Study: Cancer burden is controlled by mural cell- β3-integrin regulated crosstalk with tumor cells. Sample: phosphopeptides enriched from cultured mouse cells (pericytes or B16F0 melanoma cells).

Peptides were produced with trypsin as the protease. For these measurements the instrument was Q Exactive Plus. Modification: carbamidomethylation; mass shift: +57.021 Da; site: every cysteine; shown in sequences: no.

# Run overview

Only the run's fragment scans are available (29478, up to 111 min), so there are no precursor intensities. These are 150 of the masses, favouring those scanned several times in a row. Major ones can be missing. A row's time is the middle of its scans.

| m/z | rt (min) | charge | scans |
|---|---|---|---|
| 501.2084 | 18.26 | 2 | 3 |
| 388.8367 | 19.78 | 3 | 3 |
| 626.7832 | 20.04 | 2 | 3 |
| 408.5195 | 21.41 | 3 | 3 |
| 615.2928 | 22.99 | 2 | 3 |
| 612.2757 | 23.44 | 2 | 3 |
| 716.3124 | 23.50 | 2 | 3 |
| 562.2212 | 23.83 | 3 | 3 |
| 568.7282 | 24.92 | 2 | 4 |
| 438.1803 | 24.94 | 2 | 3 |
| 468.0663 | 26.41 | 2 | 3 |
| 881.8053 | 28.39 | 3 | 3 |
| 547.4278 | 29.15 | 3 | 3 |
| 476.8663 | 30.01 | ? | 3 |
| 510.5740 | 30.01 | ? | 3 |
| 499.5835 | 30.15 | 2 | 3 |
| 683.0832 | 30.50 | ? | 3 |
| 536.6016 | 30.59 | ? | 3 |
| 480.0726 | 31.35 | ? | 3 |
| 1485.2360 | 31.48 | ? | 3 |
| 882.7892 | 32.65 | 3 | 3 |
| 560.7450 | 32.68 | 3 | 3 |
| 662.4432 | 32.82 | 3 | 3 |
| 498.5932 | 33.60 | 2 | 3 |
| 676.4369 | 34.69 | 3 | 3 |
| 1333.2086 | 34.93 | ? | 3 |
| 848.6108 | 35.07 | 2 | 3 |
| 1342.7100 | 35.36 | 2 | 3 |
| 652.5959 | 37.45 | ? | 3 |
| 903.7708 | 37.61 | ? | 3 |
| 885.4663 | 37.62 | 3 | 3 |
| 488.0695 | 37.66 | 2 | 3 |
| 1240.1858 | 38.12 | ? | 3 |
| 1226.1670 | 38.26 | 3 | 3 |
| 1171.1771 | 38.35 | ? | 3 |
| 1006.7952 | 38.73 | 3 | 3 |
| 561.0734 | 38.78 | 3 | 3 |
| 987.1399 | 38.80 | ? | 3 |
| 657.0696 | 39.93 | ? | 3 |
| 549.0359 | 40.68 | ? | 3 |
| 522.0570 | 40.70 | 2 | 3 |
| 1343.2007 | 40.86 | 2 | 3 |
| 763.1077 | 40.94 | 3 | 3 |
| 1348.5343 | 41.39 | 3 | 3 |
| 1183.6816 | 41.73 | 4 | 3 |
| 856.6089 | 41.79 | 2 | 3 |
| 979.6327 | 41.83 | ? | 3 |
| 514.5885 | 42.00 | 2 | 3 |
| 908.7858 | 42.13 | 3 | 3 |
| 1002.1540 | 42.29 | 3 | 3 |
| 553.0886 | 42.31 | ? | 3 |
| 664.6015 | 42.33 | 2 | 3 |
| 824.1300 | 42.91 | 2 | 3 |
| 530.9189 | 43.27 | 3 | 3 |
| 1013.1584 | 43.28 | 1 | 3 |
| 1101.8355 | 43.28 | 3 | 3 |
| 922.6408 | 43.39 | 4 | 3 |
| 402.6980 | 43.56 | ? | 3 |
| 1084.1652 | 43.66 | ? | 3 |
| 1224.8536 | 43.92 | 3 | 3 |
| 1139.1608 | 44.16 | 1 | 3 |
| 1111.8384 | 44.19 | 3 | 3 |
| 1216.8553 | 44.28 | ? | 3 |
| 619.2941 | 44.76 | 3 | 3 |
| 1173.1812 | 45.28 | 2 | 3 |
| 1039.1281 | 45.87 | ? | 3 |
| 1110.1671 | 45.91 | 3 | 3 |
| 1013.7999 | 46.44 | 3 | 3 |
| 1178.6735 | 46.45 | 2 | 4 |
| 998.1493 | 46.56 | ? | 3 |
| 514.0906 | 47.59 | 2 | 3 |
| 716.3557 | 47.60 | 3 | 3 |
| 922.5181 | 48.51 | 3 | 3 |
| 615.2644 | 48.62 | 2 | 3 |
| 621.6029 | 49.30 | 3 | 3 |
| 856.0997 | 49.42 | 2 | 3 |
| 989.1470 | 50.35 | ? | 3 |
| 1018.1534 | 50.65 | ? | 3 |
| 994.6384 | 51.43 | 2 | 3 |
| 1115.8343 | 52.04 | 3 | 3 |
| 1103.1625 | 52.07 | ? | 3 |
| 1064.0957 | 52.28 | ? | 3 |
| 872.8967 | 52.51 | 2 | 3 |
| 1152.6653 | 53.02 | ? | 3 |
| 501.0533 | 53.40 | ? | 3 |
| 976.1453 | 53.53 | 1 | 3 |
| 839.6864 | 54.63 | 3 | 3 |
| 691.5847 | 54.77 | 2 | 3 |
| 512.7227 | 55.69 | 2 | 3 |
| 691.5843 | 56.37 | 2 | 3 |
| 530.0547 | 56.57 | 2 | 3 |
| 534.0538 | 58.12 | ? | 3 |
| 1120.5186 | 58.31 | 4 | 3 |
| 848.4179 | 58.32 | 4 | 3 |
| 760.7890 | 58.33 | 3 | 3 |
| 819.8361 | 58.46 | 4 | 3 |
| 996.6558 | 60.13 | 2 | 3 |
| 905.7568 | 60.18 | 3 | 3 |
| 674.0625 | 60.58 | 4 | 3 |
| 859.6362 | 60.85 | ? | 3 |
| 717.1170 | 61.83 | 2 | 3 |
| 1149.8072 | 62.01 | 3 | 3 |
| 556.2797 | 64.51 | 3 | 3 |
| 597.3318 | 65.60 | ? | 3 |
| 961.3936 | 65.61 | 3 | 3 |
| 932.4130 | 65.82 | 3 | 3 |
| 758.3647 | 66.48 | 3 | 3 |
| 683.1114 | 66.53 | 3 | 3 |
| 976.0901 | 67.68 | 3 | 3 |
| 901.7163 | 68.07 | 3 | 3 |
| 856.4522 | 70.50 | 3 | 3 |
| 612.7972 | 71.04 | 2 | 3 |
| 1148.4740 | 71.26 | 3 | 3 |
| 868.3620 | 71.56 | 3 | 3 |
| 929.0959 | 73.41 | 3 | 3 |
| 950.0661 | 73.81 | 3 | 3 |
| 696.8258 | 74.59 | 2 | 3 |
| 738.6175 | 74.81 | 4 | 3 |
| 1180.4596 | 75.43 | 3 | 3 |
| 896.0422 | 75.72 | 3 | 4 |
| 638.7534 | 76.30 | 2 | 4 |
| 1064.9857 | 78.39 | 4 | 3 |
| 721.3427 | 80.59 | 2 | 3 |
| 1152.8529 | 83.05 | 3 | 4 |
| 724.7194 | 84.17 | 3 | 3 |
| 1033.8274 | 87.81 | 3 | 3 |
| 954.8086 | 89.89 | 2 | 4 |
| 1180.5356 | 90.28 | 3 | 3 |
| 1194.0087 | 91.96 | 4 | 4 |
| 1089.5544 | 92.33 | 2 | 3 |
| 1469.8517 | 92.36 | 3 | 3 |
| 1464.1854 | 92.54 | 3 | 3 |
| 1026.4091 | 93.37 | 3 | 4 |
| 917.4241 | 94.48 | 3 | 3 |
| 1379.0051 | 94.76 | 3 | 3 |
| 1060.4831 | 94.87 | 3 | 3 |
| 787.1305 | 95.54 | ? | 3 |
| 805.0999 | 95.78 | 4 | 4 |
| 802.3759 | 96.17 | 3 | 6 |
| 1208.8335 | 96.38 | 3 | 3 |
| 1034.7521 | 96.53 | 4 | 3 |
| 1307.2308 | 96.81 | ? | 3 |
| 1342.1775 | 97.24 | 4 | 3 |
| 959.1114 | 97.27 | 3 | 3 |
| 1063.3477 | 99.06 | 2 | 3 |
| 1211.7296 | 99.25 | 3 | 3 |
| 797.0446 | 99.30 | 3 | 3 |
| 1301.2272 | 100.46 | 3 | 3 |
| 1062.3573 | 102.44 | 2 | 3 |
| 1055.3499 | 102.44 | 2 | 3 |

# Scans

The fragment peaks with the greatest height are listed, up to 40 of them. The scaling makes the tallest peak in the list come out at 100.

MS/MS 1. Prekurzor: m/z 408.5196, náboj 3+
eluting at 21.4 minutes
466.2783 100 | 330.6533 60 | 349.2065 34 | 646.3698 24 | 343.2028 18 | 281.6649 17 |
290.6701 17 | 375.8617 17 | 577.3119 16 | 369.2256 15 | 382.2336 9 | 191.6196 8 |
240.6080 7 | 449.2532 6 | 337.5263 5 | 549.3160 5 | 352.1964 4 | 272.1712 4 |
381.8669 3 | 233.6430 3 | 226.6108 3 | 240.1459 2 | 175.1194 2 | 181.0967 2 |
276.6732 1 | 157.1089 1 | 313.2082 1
Annotated peaks:
y_1 175.1194
y_2 272.1712
y_3 369.2256
y_4 466.2783
y_4 2+ 233.6430
b_2 313.2082
b_2 2+ 157.1089
b_3 2+ 240.6080
y_3-NH3 352.1964
y_4-NH3 449.2532
y_5-H3PO4 549.3160
y_6-H3PO4 646.3698
b_3-H3PO4 382.2336
b_3-H3PO4 2+ 191.6196
b_4-H3PO4 2+ 240.1459
b_5-H3PO4 2+ 330.6533
precursor-H3PO4 3+ 375.8617
Leading candidate: RRS(ph)PT(ph)PPPR (0.99)

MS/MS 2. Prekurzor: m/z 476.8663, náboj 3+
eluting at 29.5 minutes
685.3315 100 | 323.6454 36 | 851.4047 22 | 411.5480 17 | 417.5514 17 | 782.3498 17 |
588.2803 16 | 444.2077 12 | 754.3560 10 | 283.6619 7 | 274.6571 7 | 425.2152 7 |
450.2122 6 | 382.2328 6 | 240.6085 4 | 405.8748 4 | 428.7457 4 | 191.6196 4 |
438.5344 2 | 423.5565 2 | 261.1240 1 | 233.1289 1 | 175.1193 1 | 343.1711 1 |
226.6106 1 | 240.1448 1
Annotated peaks:
y_1 175.1193
y_3 425.2152
y_4 588.2803
y_5 685.3315
y_5 2+ 343.1711
b_3 2+ 240.6085
y_6-H3PO4 754.3560
y_7-H3PO4 851.4047
b_3-H3PO4 382.2328
b_3-H3PO4 2+ 191.6196
b_4-H3PO4 2+ 240.1448
b_5-H3PO4 2+ 323.6454
precursor-H3PO4 3+ 444.2077
PY-CO internal 233.1289
PY internal 261.1240
Leading candidate: RRS(ph)PS(ph)PYYSR (0.99)

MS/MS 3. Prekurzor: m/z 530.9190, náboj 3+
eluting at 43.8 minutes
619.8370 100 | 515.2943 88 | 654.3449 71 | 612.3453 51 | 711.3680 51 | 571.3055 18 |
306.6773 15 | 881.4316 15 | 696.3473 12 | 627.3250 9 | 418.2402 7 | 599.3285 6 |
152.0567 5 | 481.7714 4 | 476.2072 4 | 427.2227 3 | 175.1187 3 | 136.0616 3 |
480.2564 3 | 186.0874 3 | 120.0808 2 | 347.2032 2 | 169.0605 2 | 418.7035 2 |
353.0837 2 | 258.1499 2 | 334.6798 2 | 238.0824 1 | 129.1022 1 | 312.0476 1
Annotated peaks:
y_1 175.1187
y_3 347.2032
y_4 418.2402
y_5 515.2943
y_5 2+ 258.1499
y_6 612.3453
y_6 2+ 306.6773
y_10 2+ 571.3055
y_11 2+ 619.8370
b_2 186.0874
b_3 353.0837
y_12-H3PO4 2+ 654.3449
y_13-H3PO4 2+ 711.3680
b_2-NH3 169.0605
b_8-H3PO4 881.4316
PPRE internal 480.2564
PPREF internal 627.3250
immonium F 120.0808
Leading candidate: ANS(ph)PPREFPPATAR (0.99)

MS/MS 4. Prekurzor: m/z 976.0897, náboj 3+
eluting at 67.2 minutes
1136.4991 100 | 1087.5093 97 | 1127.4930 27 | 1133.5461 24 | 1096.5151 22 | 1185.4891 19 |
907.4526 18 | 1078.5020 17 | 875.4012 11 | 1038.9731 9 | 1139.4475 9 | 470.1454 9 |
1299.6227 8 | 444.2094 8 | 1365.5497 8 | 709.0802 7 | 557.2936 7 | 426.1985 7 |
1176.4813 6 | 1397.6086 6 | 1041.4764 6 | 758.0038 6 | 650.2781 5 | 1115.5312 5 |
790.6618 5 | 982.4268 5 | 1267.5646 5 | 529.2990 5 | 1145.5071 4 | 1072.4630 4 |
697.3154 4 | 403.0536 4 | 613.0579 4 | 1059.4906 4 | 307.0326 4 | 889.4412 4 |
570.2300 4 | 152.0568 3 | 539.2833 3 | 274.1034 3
Annotated peaks:
y_6 697.3154
y_8 907.4526
y_10 1133.5461
y_12 1397.6086
y_20 2+ 1185.4891
b_3 274.1034
b_5 444.2094
b_6 557.2936
y_8-H2O 889.4412
y_10-H2O 1115.5312
y_12-H3PO4 1299.6227
y_17-H3PO4 2+ 982.4268
y_20-H3PO4 2+ 1136.4991
y_20-H2O 2+ 1176.4813
b_5-H2O 426.1985
b_6-H2O 539.2833
a_6 529.2990
PPNPED internal 650.2781
Leading candidate: TGDLGIPPNPEDRS(ph)PS(ph)PEPIYNSEGK (0.90)

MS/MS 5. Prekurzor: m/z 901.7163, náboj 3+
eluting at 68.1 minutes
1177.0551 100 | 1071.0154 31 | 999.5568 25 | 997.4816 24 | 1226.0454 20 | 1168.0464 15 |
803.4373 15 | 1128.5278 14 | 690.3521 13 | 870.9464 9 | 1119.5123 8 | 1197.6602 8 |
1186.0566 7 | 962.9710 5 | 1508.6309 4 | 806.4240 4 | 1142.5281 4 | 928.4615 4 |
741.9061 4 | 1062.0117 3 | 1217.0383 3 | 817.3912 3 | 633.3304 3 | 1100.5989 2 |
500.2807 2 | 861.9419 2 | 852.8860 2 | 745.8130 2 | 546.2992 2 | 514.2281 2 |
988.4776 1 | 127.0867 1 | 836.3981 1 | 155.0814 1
Annotated peaks:
y_6 546.2992
y_7 633.3304
y_8 690.3521
y_9 803.4373
y_11 999.5568
y_11 2+ 500.2807
y_12 1100.5989
y_13 1197.6602
y_15 2+ 741.9061
y_16 2+ 806.4240
y_17 2+ 870.9464
y_18 2+ 928.4615
b_2 155.0814
b_5 514.2281
y_17-H2O 2+ 861.9419
y_19-H3PO4 2+ 962.9710
y_23-H3PO4 2+ 1226.0454
a_2 127.0867
Leading candidate: GPPDFS(ph)S(ph)DEEREPTPVLGSGASVGR (0.99)

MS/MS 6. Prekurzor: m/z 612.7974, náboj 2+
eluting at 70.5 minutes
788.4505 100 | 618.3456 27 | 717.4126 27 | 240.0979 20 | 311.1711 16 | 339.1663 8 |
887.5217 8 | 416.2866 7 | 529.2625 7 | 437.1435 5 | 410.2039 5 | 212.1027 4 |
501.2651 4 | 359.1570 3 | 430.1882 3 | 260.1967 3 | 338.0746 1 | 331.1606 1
Annotated peaks:
y_2 260.1967
y_4 416.2866
y_6 618.3456
y_7 717.4126
y_8 788.4505
y_9 887.5217
b_3 338.0746
b_4 437.1435
b_3-H3PO4 240.0979
b_4-H3PO4 339.1663
b_5-H3PO4 410.2039
VSDG internal 359.1570
Leading candidate: (ac)-AS(ph)GVAVSDGVIK (0.99)

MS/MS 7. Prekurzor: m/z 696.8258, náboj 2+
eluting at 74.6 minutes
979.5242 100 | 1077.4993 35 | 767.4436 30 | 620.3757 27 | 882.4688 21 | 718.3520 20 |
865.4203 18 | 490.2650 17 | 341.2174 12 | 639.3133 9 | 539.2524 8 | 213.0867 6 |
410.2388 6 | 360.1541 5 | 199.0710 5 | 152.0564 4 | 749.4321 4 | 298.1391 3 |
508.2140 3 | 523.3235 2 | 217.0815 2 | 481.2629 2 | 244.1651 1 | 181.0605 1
Annotated peaks:
y_2 244.1651
y_3 341.2174
y_4 508.2140
y_6 718.3520
y_7 865.4203
y_9 1077.4993
y_9 2+ 539.2524
b_2 217.0815
y_4-H3PO4 410.2388
y_5-H3PO4 523.3235
y_6-H3PO4 620.3757
y_7-H3PO4 767.4436
y_8-H3PO4 882.4688
y_9-H3PO4 979.5242
y_9-H3PO4 2+ 490.2650
b_2-H2O 199.0710
b_3-H2O 298.1391
PD internal 213.0867
PDF internal 360.1541
Leading candidate: ESVPDFPLS(ph)PPK (0.99)

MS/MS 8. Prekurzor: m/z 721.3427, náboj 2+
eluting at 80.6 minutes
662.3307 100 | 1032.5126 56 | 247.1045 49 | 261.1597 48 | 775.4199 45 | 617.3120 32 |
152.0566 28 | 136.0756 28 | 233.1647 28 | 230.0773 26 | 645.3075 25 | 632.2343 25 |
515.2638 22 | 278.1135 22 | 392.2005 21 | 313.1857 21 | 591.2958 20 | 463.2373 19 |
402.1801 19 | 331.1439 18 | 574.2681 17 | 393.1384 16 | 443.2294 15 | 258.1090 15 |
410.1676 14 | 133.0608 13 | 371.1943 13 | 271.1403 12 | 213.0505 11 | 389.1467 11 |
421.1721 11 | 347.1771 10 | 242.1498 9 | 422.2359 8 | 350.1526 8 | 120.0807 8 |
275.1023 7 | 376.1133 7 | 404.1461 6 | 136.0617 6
Annotated peaks:
y_1 133.0608
y_2 247.1045
y_3 410.1676
b_2 261.1597
b_3 392.2005
b_4 463.2373
b_5 591.2958
b_6 662.3307
b_7 775.4199
b_9 1032.5126
y_2-NH3 230.0773
y_3-NH3 393.1384
b_5-NH3 574.2681
b_6-NH3 645.3075
a_2 233.1647
LQ internal 242.1498
QE internal 258.1090
AQA internal 271.1403
YN internal 278.1135
QAL internal 313.1857
MAQ internal 331.1439
FMA internal 350.1526
LQE internal 371.1943
MAQA internal 402.1801
QEY internal 421.1721
immonium F 120.0807
immonium Y 136.0756
Leading candidate: LFMAQALQEYNN (0.99)

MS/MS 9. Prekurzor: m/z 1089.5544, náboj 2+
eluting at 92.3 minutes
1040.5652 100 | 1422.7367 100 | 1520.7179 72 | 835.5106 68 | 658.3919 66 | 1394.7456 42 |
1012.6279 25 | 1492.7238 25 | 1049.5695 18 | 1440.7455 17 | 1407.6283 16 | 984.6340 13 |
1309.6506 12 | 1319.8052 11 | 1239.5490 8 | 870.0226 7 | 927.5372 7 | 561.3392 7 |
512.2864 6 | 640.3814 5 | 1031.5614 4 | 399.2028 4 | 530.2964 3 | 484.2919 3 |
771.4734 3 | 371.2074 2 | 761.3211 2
Annotated peaks:
y_5 561.3392
y_6 658.3919
y_7 771.4734
y_13 1319.8052
y_16 2+ 835.5106
b_11 1239.5490
b_13 1407.6283
b_14 1520.7179
y_17-H3PO4 2+ 870.0226
y_18-H3PO4 2+ 927.5372
b_7-H3PO4 761.3211
b_13-H3PO4 1309.6506
b_14-H3PO4 1422.7367
a_14 1492.7238
precursor-H3PO4 2+ 1040.5652
PPGF internal 399.2028
PPGFI internal 512.2864
Leading candidate: (pyro)-QDDS(ph)PPRPIIGPALPPGFIK (0.90)

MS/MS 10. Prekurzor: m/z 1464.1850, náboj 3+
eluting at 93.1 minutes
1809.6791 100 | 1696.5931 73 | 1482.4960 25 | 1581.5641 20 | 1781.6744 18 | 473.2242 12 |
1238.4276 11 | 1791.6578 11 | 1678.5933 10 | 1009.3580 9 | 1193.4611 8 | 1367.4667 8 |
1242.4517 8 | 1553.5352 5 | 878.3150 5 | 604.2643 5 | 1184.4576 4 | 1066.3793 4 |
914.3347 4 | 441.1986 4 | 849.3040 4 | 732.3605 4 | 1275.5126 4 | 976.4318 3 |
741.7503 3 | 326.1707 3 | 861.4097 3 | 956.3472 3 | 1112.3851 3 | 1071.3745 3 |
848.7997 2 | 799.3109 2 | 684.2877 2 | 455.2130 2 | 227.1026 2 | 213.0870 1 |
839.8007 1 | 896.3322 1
Annotated peaks:
y_4 473.2242
y_5 604.2643
y_6 732.3605
y_7 861.4097
y_8 976.4318
b_7 878.3150
b_8 1009.3580
b_9 1066.3793
b_11 1238.4276
b_12 1367.4667
b_13 1482.4960
b_13 2+ 741.7503
b_14 1581.5641
b_15 1696.5931
b_15 2+ 848.7997
b_16 1809.6791
y_4-H2O 455.2130
y_11-H3PO4 1275.5126
y_22-H3PO4 2+ 1242.4517
b_15-H2O 1678.5933
b_15-H2O 2+ 839.8007
b_16-H2O 1791.6578
b_16-H2O 2+ 896.3322
a_16 1781.6744
PD internal 213.0870
PE internal 227.1026
DLP internal 326.1707
PEVD internal 441.1986
b_15 2+ isotope 849.3040
Leading candidate: FSEMMDHMGGDEDVDLPEVDGADDDS(ph)QDS(ph)DDEKMPDLE (0.90)

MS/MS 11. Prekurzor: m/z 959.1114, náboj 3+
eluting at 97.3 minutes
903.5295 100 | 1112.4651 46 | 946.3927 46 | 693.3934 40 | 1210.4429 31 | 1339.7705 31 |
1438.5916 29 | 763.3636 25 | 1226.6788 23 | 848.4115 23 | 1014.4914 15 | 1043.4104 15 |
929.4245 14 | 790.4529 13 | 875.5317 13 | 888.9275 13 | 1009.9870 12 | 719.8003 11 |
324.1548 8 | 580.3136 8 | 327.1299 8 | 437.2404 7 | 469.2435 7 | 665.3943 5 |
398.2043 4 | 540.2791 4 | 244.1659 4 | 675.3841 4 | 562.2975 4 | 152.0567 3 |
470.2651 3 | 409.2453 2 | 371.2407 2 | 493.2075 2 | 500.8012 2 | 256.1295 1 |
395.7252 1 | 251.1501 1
Annotated peaks:
y_2 244.1659
y_4 470.2651
y_8 946.3927
y_10 1210.4429
b_2 251.1501
b_5 580.3136
b_6 693.3934
b_7 790.4529
b_7 2+ 395.7252
b_8 903.5295
b_9 2+ 500.8012
b_11 1226.6788
b_12 1339.7705
y_8-H3PO4 848.4115
y_10-H3PO4 1112.4651
y_14-H3PO4 1438.5916
y_14-H3PO4 2+ 719.8003
b_5-H2O 562.2975
b_6-H2O 675.3841
a_6 665.3943
a_8 875.5317
PPE internal 324.1548
PGGD internal 327.1299
LPPE internal 437.2404
Leading candidate: HLLTDLPLPPELPGGDPS(ph)PPDS(ph)PEPK (0.90)

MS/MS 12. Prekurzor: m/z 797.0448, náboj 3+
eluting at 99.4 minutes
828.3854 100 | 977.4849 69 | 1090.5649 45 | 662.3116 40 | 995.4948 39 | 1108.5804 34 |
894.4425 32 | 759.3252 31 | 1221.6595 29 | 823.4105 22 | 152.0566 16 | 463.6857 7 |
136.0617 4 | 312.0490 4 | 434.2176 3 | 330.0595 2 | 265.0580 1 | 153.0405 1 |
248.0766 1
Annotated peaks:
y_3 434.2176
y_5 662.3116
y_7 2+ 463.6857
b_8 823.4105
b_9 894.4425
b_10 995.4948
b_11 1108.5804
b_12 1221.6595
y_7-H3PO4 828.3854
b_10-H2O 977.4849
b_11-H2O 1090.5649
PS(ph) internal 265.0580
Leading candidate: (pyro)-QGAIYHGLATLLNQPS(ph)PMMQR (0.90)

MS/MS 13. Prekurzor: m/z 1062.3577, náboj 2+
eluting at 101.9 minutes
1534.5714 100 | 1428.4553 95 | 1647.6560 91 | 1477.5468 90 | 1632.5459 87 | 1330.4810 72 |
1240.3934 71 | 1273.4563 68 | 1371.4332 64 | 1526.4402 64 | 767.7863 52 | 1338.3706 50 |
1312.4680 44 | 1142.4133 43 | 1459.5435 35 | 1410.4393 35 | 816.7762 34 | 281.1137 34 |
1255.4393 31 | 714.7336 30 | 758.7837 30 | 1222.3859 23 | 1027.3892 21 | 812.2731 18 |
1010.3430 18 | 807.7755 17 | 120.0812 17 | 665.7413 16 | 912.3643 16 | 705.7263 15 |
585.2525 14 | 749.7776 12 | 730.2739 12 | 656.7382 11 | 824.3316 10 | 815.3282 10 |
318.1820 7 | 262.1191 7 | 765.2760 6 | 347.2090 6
Annotated peaks:
y_2 281.1137
b_6 812.2731
b_10 1338.3706
b_12 1526.4402
b_5-H3PO4 585.2525
b_8-H3PO4 1010.3430
b_10-H3PO4 1240.3934
b_11-H3PO4 1371.4332
b_12-H3PO4 1428.4553
b_12-H3PO4 2+ 714.7336
b_14-H3PO4 1632.5459
b_14-H3PO4 2+ 816.7762
GFG internal 262.1191
FGL internal 318.1820
immonium F 120.0812
Leading candidate: KEES(ph)EES(ph)EDDMGFGLFD (0.99)

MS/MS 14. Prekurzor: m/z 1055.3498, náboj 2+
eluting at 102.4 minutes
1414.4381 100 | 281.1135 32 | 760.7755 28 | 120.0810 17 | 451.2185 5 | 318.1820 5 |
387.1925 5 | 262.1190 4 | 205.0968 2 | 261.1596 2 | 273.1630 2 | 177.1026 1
Annotated peaks:
y_2 281.1135
y_4 451.2185
b_3 387.1925
b_12-H3PO4 1414.4381
GF-CO internal 177.1026
GF internal 205.0968
LF internal 261.1596
GFG internal 262.1190
FGL internal 318.1820
immonium F 120.0810
Leading candidate: KEES(ph)EES(ph)DDDMGFGLFD (0.90)

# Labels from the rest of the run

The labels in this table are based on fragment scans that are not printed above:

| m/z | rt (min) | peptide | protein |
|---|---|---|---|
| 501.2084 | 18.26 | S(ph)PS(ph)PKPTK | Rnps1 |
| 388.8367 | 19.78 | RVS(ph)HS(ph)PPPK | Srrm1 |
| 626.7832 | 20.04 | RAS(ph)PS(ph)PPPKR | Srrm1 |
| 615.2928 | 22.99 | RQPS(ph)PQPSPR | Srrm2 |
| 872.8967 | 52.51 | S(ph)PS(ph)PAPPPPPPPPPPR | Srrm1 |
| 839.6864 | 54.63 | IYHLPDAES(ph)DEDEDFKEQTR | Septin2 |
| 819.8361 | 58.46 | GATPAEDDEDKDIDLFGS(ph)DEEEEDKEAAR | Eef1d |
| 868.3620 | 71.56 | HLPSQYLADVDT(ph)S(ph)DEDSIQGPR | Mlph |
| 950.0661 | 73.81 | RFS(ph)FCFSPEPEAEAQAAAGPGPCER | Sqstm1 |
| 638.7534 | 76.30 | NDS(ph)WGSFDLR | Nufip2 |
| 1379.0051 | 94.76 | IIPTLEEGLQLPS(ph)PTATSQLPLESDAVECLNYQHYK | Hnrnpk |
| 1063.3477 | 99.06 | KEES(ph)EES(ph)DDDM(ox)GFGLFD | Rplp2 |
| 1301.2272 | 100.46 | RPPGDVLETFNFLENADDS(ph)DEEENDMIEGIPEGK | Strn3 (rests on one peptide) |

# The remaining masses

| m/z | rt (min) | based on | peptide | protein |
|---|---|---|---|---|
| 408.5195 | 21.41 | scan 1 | RRS(ph)PT(ph)PPPR | Srrm1 |
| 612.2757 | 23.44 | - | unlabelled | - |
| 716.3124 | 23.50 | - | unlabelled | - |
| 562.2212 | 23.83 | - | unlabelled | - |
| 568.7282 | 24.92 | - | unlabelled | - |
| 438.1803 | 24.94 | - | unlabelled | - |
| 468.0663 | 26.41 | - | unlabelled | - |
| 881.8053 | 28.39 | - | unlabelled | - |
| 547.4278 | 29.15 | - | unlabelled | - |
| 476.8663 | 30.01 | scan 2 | RRS(ph)PS(ph)PYYSR | Tra2a (or a close relative) |
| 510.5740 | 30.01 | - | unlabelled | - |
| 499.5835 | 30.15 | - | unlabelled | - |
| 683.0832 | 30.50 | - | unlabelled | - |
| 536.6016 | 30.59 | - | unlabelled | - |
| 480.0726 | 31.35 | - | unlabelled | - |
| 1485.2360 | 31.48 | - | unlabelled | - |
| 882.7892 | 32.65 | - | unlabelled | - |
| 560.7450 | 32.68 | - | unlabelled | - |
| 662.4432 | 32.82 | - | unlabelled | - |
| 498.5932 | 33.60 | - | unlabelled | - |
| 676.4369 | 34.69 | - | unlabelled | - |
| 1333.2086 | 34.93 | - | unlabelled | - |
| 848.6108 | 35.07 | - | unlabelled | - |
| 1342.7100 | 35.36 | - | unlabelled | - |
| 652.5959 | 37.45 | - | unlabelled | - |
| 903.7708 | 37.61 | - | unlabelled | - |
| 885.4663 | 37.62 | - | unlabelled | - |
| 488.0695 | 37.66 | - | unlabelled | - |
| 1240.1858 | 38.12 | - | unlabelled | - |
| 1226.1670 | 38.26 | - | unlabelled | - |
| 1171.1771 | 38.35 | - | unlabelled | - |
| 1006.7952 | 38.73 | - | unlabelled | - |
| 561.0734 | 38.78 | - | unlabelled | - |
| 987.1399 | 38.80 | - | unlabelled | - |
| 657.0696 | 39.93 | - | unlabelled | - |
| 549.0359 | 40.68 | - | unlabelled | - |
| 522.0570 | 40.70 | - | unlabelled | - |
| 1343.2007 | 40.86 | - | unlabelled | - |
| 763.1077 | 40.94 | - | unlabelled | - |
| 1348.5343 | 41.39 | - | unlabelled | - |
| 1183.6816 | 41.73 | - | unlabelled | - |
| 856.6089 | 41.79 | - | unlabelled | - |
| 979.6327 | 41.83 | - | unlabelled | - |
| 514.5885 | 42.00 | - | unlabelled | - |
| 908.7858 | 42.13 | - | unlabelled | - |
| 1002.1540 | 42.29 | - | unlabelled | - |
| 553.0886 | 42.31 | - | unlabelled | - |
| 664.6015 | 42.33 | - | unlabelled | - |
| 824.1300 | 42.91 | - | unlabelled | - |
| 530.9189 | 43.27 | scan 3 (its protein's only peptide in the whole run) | ANS(ph)PPREFPPATAR | Psmf1 (rests on one peptide) |
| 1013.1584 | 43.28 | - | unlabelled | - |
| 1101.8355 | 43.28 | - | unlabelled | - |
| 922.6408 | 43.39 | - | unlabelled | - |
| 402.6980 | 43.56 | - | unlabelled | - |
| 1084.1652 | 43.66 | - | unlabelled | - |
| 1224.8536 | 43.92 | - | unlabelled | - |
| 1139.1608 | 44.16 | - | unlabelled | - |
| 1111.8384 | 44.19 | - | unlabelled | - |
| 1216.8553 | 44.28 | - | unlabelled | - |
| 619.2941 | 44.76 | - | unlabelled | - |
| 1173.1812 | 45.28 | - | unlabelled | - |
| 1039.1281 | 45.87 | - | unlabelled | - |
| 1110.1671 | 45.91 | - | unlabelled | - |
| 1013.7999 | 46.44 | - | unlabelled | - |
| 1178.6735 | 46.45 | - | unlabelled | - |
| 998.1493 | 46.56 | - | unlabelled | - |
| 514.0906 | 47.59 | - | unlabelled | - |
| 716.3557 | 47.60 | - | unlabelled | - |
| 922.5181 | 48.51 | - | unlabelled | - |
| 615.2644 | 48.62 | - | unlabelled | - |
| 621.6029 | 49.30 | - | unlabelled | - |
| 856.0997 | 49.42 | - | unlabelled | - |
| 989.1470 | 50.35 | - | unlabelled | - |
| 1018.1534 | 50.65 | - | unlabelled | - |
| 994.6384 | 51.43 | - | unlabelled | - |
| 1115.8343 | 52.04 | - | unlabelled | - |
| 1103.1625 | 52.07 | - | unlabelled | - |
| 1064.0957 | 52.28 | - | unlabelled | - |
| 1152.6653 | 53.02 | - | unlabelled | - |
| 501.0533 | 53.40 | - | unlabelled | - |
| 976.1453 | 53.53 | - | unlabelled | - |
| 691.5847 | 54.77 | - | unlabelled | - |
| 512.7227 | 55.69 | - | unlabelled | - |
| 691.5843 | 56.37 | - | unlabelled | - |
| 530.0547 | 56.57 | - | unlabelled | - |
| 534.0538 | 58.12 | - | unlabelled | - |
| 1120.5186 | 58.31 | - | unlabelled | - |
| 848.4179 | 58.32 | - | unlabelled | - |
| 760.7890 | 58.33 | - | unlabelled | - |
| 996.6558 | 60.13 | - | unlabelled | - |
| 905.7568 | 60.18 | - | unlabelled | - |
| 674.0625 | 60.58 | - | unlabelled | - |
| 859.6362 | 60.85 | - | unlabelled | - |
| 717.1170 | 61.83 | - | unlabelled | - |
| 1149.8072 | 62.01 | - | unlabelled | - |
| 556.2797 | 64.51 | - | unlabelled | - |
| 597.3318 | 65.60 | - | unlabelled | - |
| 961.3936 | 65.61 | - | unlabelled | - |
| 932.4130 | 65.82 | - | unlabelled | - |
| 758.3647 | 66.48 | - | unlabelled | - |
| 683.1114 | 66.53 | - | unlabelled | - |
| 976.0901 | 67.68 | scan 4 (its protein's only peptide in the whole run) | TGDLGIPPNPEDRS(ph)PS(ph)PEPIYNSEGK | Sf1 (rests on one peptide) |
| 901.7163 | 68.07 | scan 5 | GPPDFS(ph)S(ph)DEEREPTPVLGSGASVGR | Tmpo |
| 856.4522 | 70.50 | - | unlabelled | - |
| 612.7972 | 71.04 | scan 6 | (ac)-AS(ph)GVAVSDGVIK | Cfl1 |
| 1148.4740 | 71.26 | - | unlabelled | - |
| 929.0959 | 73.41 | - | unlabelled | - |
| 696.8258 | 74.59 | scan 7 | ESVPDFPLS(ph)PPK | Stmn1 |
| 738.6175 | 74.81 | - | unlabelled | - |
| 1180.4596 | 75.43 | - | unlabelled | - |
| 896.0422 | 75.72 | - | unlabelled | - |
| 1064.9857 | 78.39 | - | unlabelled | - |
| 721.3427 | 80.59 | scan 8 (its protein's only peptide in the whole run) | LFMAQALQEYNN | Eif3h (rests on one peptide) |
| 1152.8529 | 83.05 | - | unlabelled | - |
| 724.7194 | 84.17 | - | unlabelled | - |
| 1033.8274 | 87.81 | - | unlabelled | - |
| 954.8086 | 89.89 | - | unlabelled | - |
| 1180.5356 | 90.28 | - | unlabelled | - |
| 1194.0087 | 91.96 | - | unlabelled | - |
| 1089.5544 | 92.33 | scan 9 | (pyro)-QDDS(ph)PPRPIIGPALPPGFIK | Gpalpp1 |
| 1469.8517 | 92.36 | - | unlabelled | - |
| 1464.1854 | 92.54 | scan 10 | FSEMMDHMGGDEDVDLPEVDGADDDS(ph)QDS(ph)DDEKMPDLE | Ptges3 |
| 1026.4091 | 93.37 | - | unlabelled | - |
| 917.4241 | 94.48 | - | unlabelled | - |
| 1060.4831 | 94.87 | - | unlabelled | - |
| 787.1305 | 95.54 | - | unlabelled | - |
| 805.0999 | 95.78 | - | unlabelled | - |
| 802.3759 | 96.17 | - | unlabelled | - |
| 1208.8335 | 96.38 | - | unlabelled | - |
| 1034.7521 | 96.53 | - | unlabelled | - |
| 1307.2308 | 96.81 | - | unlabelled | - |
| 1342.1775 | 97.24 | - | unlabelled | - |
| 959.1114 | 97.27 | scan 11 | HLLTDLPLPPELPGGDPS(ph)PPDS(ph)PEPK | Cdk12 |
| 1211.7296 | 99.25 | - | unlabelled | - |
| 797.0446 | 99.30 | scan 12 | (pyro)-QGAIYHGLATLLNQPS(ph)PMMQR | Afdn |
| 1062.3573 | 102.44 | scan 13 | KEES(ph)EES(ph)EDDMGFGLFD | Rplp1 |
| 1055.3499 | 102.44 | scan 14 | KEES(ph)EES(ph)DDDMGFGLFD | Rplp2 |

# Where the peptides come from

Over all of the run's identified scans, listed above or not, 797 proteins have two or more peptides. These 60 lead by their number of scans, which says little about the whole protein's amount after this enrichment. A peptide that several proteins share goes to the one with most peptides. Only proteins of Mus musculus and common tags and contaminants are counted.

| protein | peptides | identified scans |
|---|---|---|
| Serine/arginine repetitive matrix protein 1 (Srrm1, Q52KI8) | 42 | 118 |
| Serine/arginine repetitive matrix protein 2 (Srrm2, Q8BTI8) | 56 | 114 |
| Prostaglandin E synthase 3 (Ptges3, Q9R0Q7) | 6 | 53 |
| Eukaryotic translation initiation factor 4E-binding protein 1 (Eif4ebp1, Q60876) | 7 | 49 |
| Nucleophosmin (Npm1, Q61937) | 20 | 43 |
| Serine protease 1 (PRSS1, P00760, Bos taurus), a common contaminant | 16 | 43 |
| Enolase 1 (ENO1, P00924, Saccharomyces cerevisiae), a common contaminant | 16 | 42 |
| Vimentin (Vim, P20152) | 26 | 40 |
| Sequestosome-1 (Sqstm1, Q64337) | 8 | 39 |
| Heat shock protein HSP 90-beta (Hsp90ab1, P11499) | 22 | 37 |
| Bcl-2-associated transcription factor 1 (Bclaf1, Q8K019) | 13 | 31 |
| Eukaryotic translation initiation factor 2 subunit 2 (Eif2s2, Q99L45) | 5 | 28 |
| La-related protein 1 (Larp1, Q6ZQ58) | 14 | 27 |
| Nuclear ubiquitous casein and cyclin-dependent kinase substrate 1 (Nucks1, Q80XU3) | 12 | 26 |
| Transcriptional regulator ATRX (Atrx, Q61687) | 16 | 25 |
| Microtubule-associated protein 1B (Map1b, P14873) | 18 | 23 |
| Afadin (Afdn, Q9QZQ1) | 13 | 23 |
| Prelamin-A/C (Lmna, P48678) | 13 | 22 |
| Large ribosomal subunit protein uL10 (Rplp0, P14869) | 4 | 22 |
| Alpha-enolase (Eno1, P17182) | 14 | 21 |
| Actin, cytoplasmic 2 (Actg1, P63260) | 10 | 21 |
| Glyceraldehyde-3-phosphate dehydrogenase (Gapdh, P16858) | 10 | 21 |
| 14-3-3 protein epsilon (Ywhae, P62259) | 9 | 21 |
| LIM domain only 7 (Lmo7, E9PYF4) | 16 | 20 |
| WASH complex subunit 2 (Washc2, Q6PGL7) | 15 | 20 |
| Heat shock protein HSP 90-alpha (Hsp90aa1, P07901) | 11 | 20 |
| Alpha-2-HS-glycoprotein (AHSG, P12763, Bos taurus), a common contaminant | 4 | 20 |
| Tubulin alpha-1B chain (Tuba1b, P05213) (or a close relative) | 11 | 19 |
| Apoptotic chromatin condensation inducer in the nucleus (Acin1, Q9JIX8) | 11 | 19 |
| Serine/arginine-rich splicing factor 6 (Srsf6, Q3TWW8) | 6 | 19 |
| Myosin-9 (Myh9, Q8VDD5) | 6 | 19 |
| 182 kDa tankyrase-1-binding protein (Tnks1bp1, P58871) | 14 | 18 |
| Thyroid hormone receptor-associated protein 3 (Thrap3, Q569Z6) | 11 | 18 |
| Eukaryotic translation initiation factor 3 subunit J-A (Eif3j1, Q3UGC7) (or a close relative) | 2 | 18 |
| Phosphoglycerate kinase 1 (Pgk1, P09411) | 11 | 17 |
| Albumin (ALB, P02769, Bos taurus), a common contaminant | 10 | 17 |
| Nucleolin (Ncl, P09405) | 8 | 17 |
| TP53-binding protein 1 (Tp53bp1, P70399) | 14 | 16 |
| Heat shock cognate 71 kDa protein (Hspa8, P63017) | 12 | 16 |
| 60 kDa heat shock protein, mitochondrial (Hspd1, P63038) | 11 | 16 |
| Elongation factor 1-alpha 1 (Eef1a1, P10126) | 10 | 16 |
| Heterogeneous nuclear ribonucleoprotein U (Hnrnpu, Q8VEK3) | 9 | 16 |
| ATP-binding cassette sub-family F member 1 (Abcf1, Q6P542) | 6 | 16 |
| Reticulon-4 (Rtn4, Q99P72) | 6 | 16 |
| Heterogeneous nuclear ribonucleoproteins C1/C2 (Hnrnpc, Q9Z204) | 5 | 16 |
| Myosin regulatory light chain 12B (Myl12b, Q3THE2) (or a close relative) | 2 | 16 |
| Tubulin beta-5 chain (Tubb5, P99024) | 11 | 15 |
| Tight junction protein 2 (Tjp2, Q9Z0U1) | 10 | 15 |
| Heterogeneous nuclear ribonucleoprotein K (Hnrnpk, P61979) | 8 | 15 |
| Transcription intermediary factor 1-beta (Trim28, Q62318) | 7 | 15 |
| Epidermal growth factor receptor kinase substrate 8 (Eps8, Q08509) | 4 | 15 |
| Large ribosomal subunit protein P1 (Rplp1, P47955) | 2 | 15 |
| Pleckstrin homology-like domain family B member 1 (Phldb1, Q6PDH0) | 12 | 14 |
| DNA replication licensing factor MCM2 (Mcm2, P97310) | 9 | 14 |
| Ubiquitin-associated protein 2-like (Ubap2l, Q80X50) | 8 | 14 |
| Transcriptional coactivator YAP1 (Yap1, P46938) | 6 | 14 |
| Survival motor neuron protein (Smn1, P97801) | 4 | 14 |
| Ataxin-2-like protein (Atxn2l, Q7TQH0) | 9 | 13 |
| Catenin delta-1 (Ctnnd1, P30999) | 9 | 13 |
| DNA topoisomerase 2-beta (Top2b, Q64511) | 8 | 13 |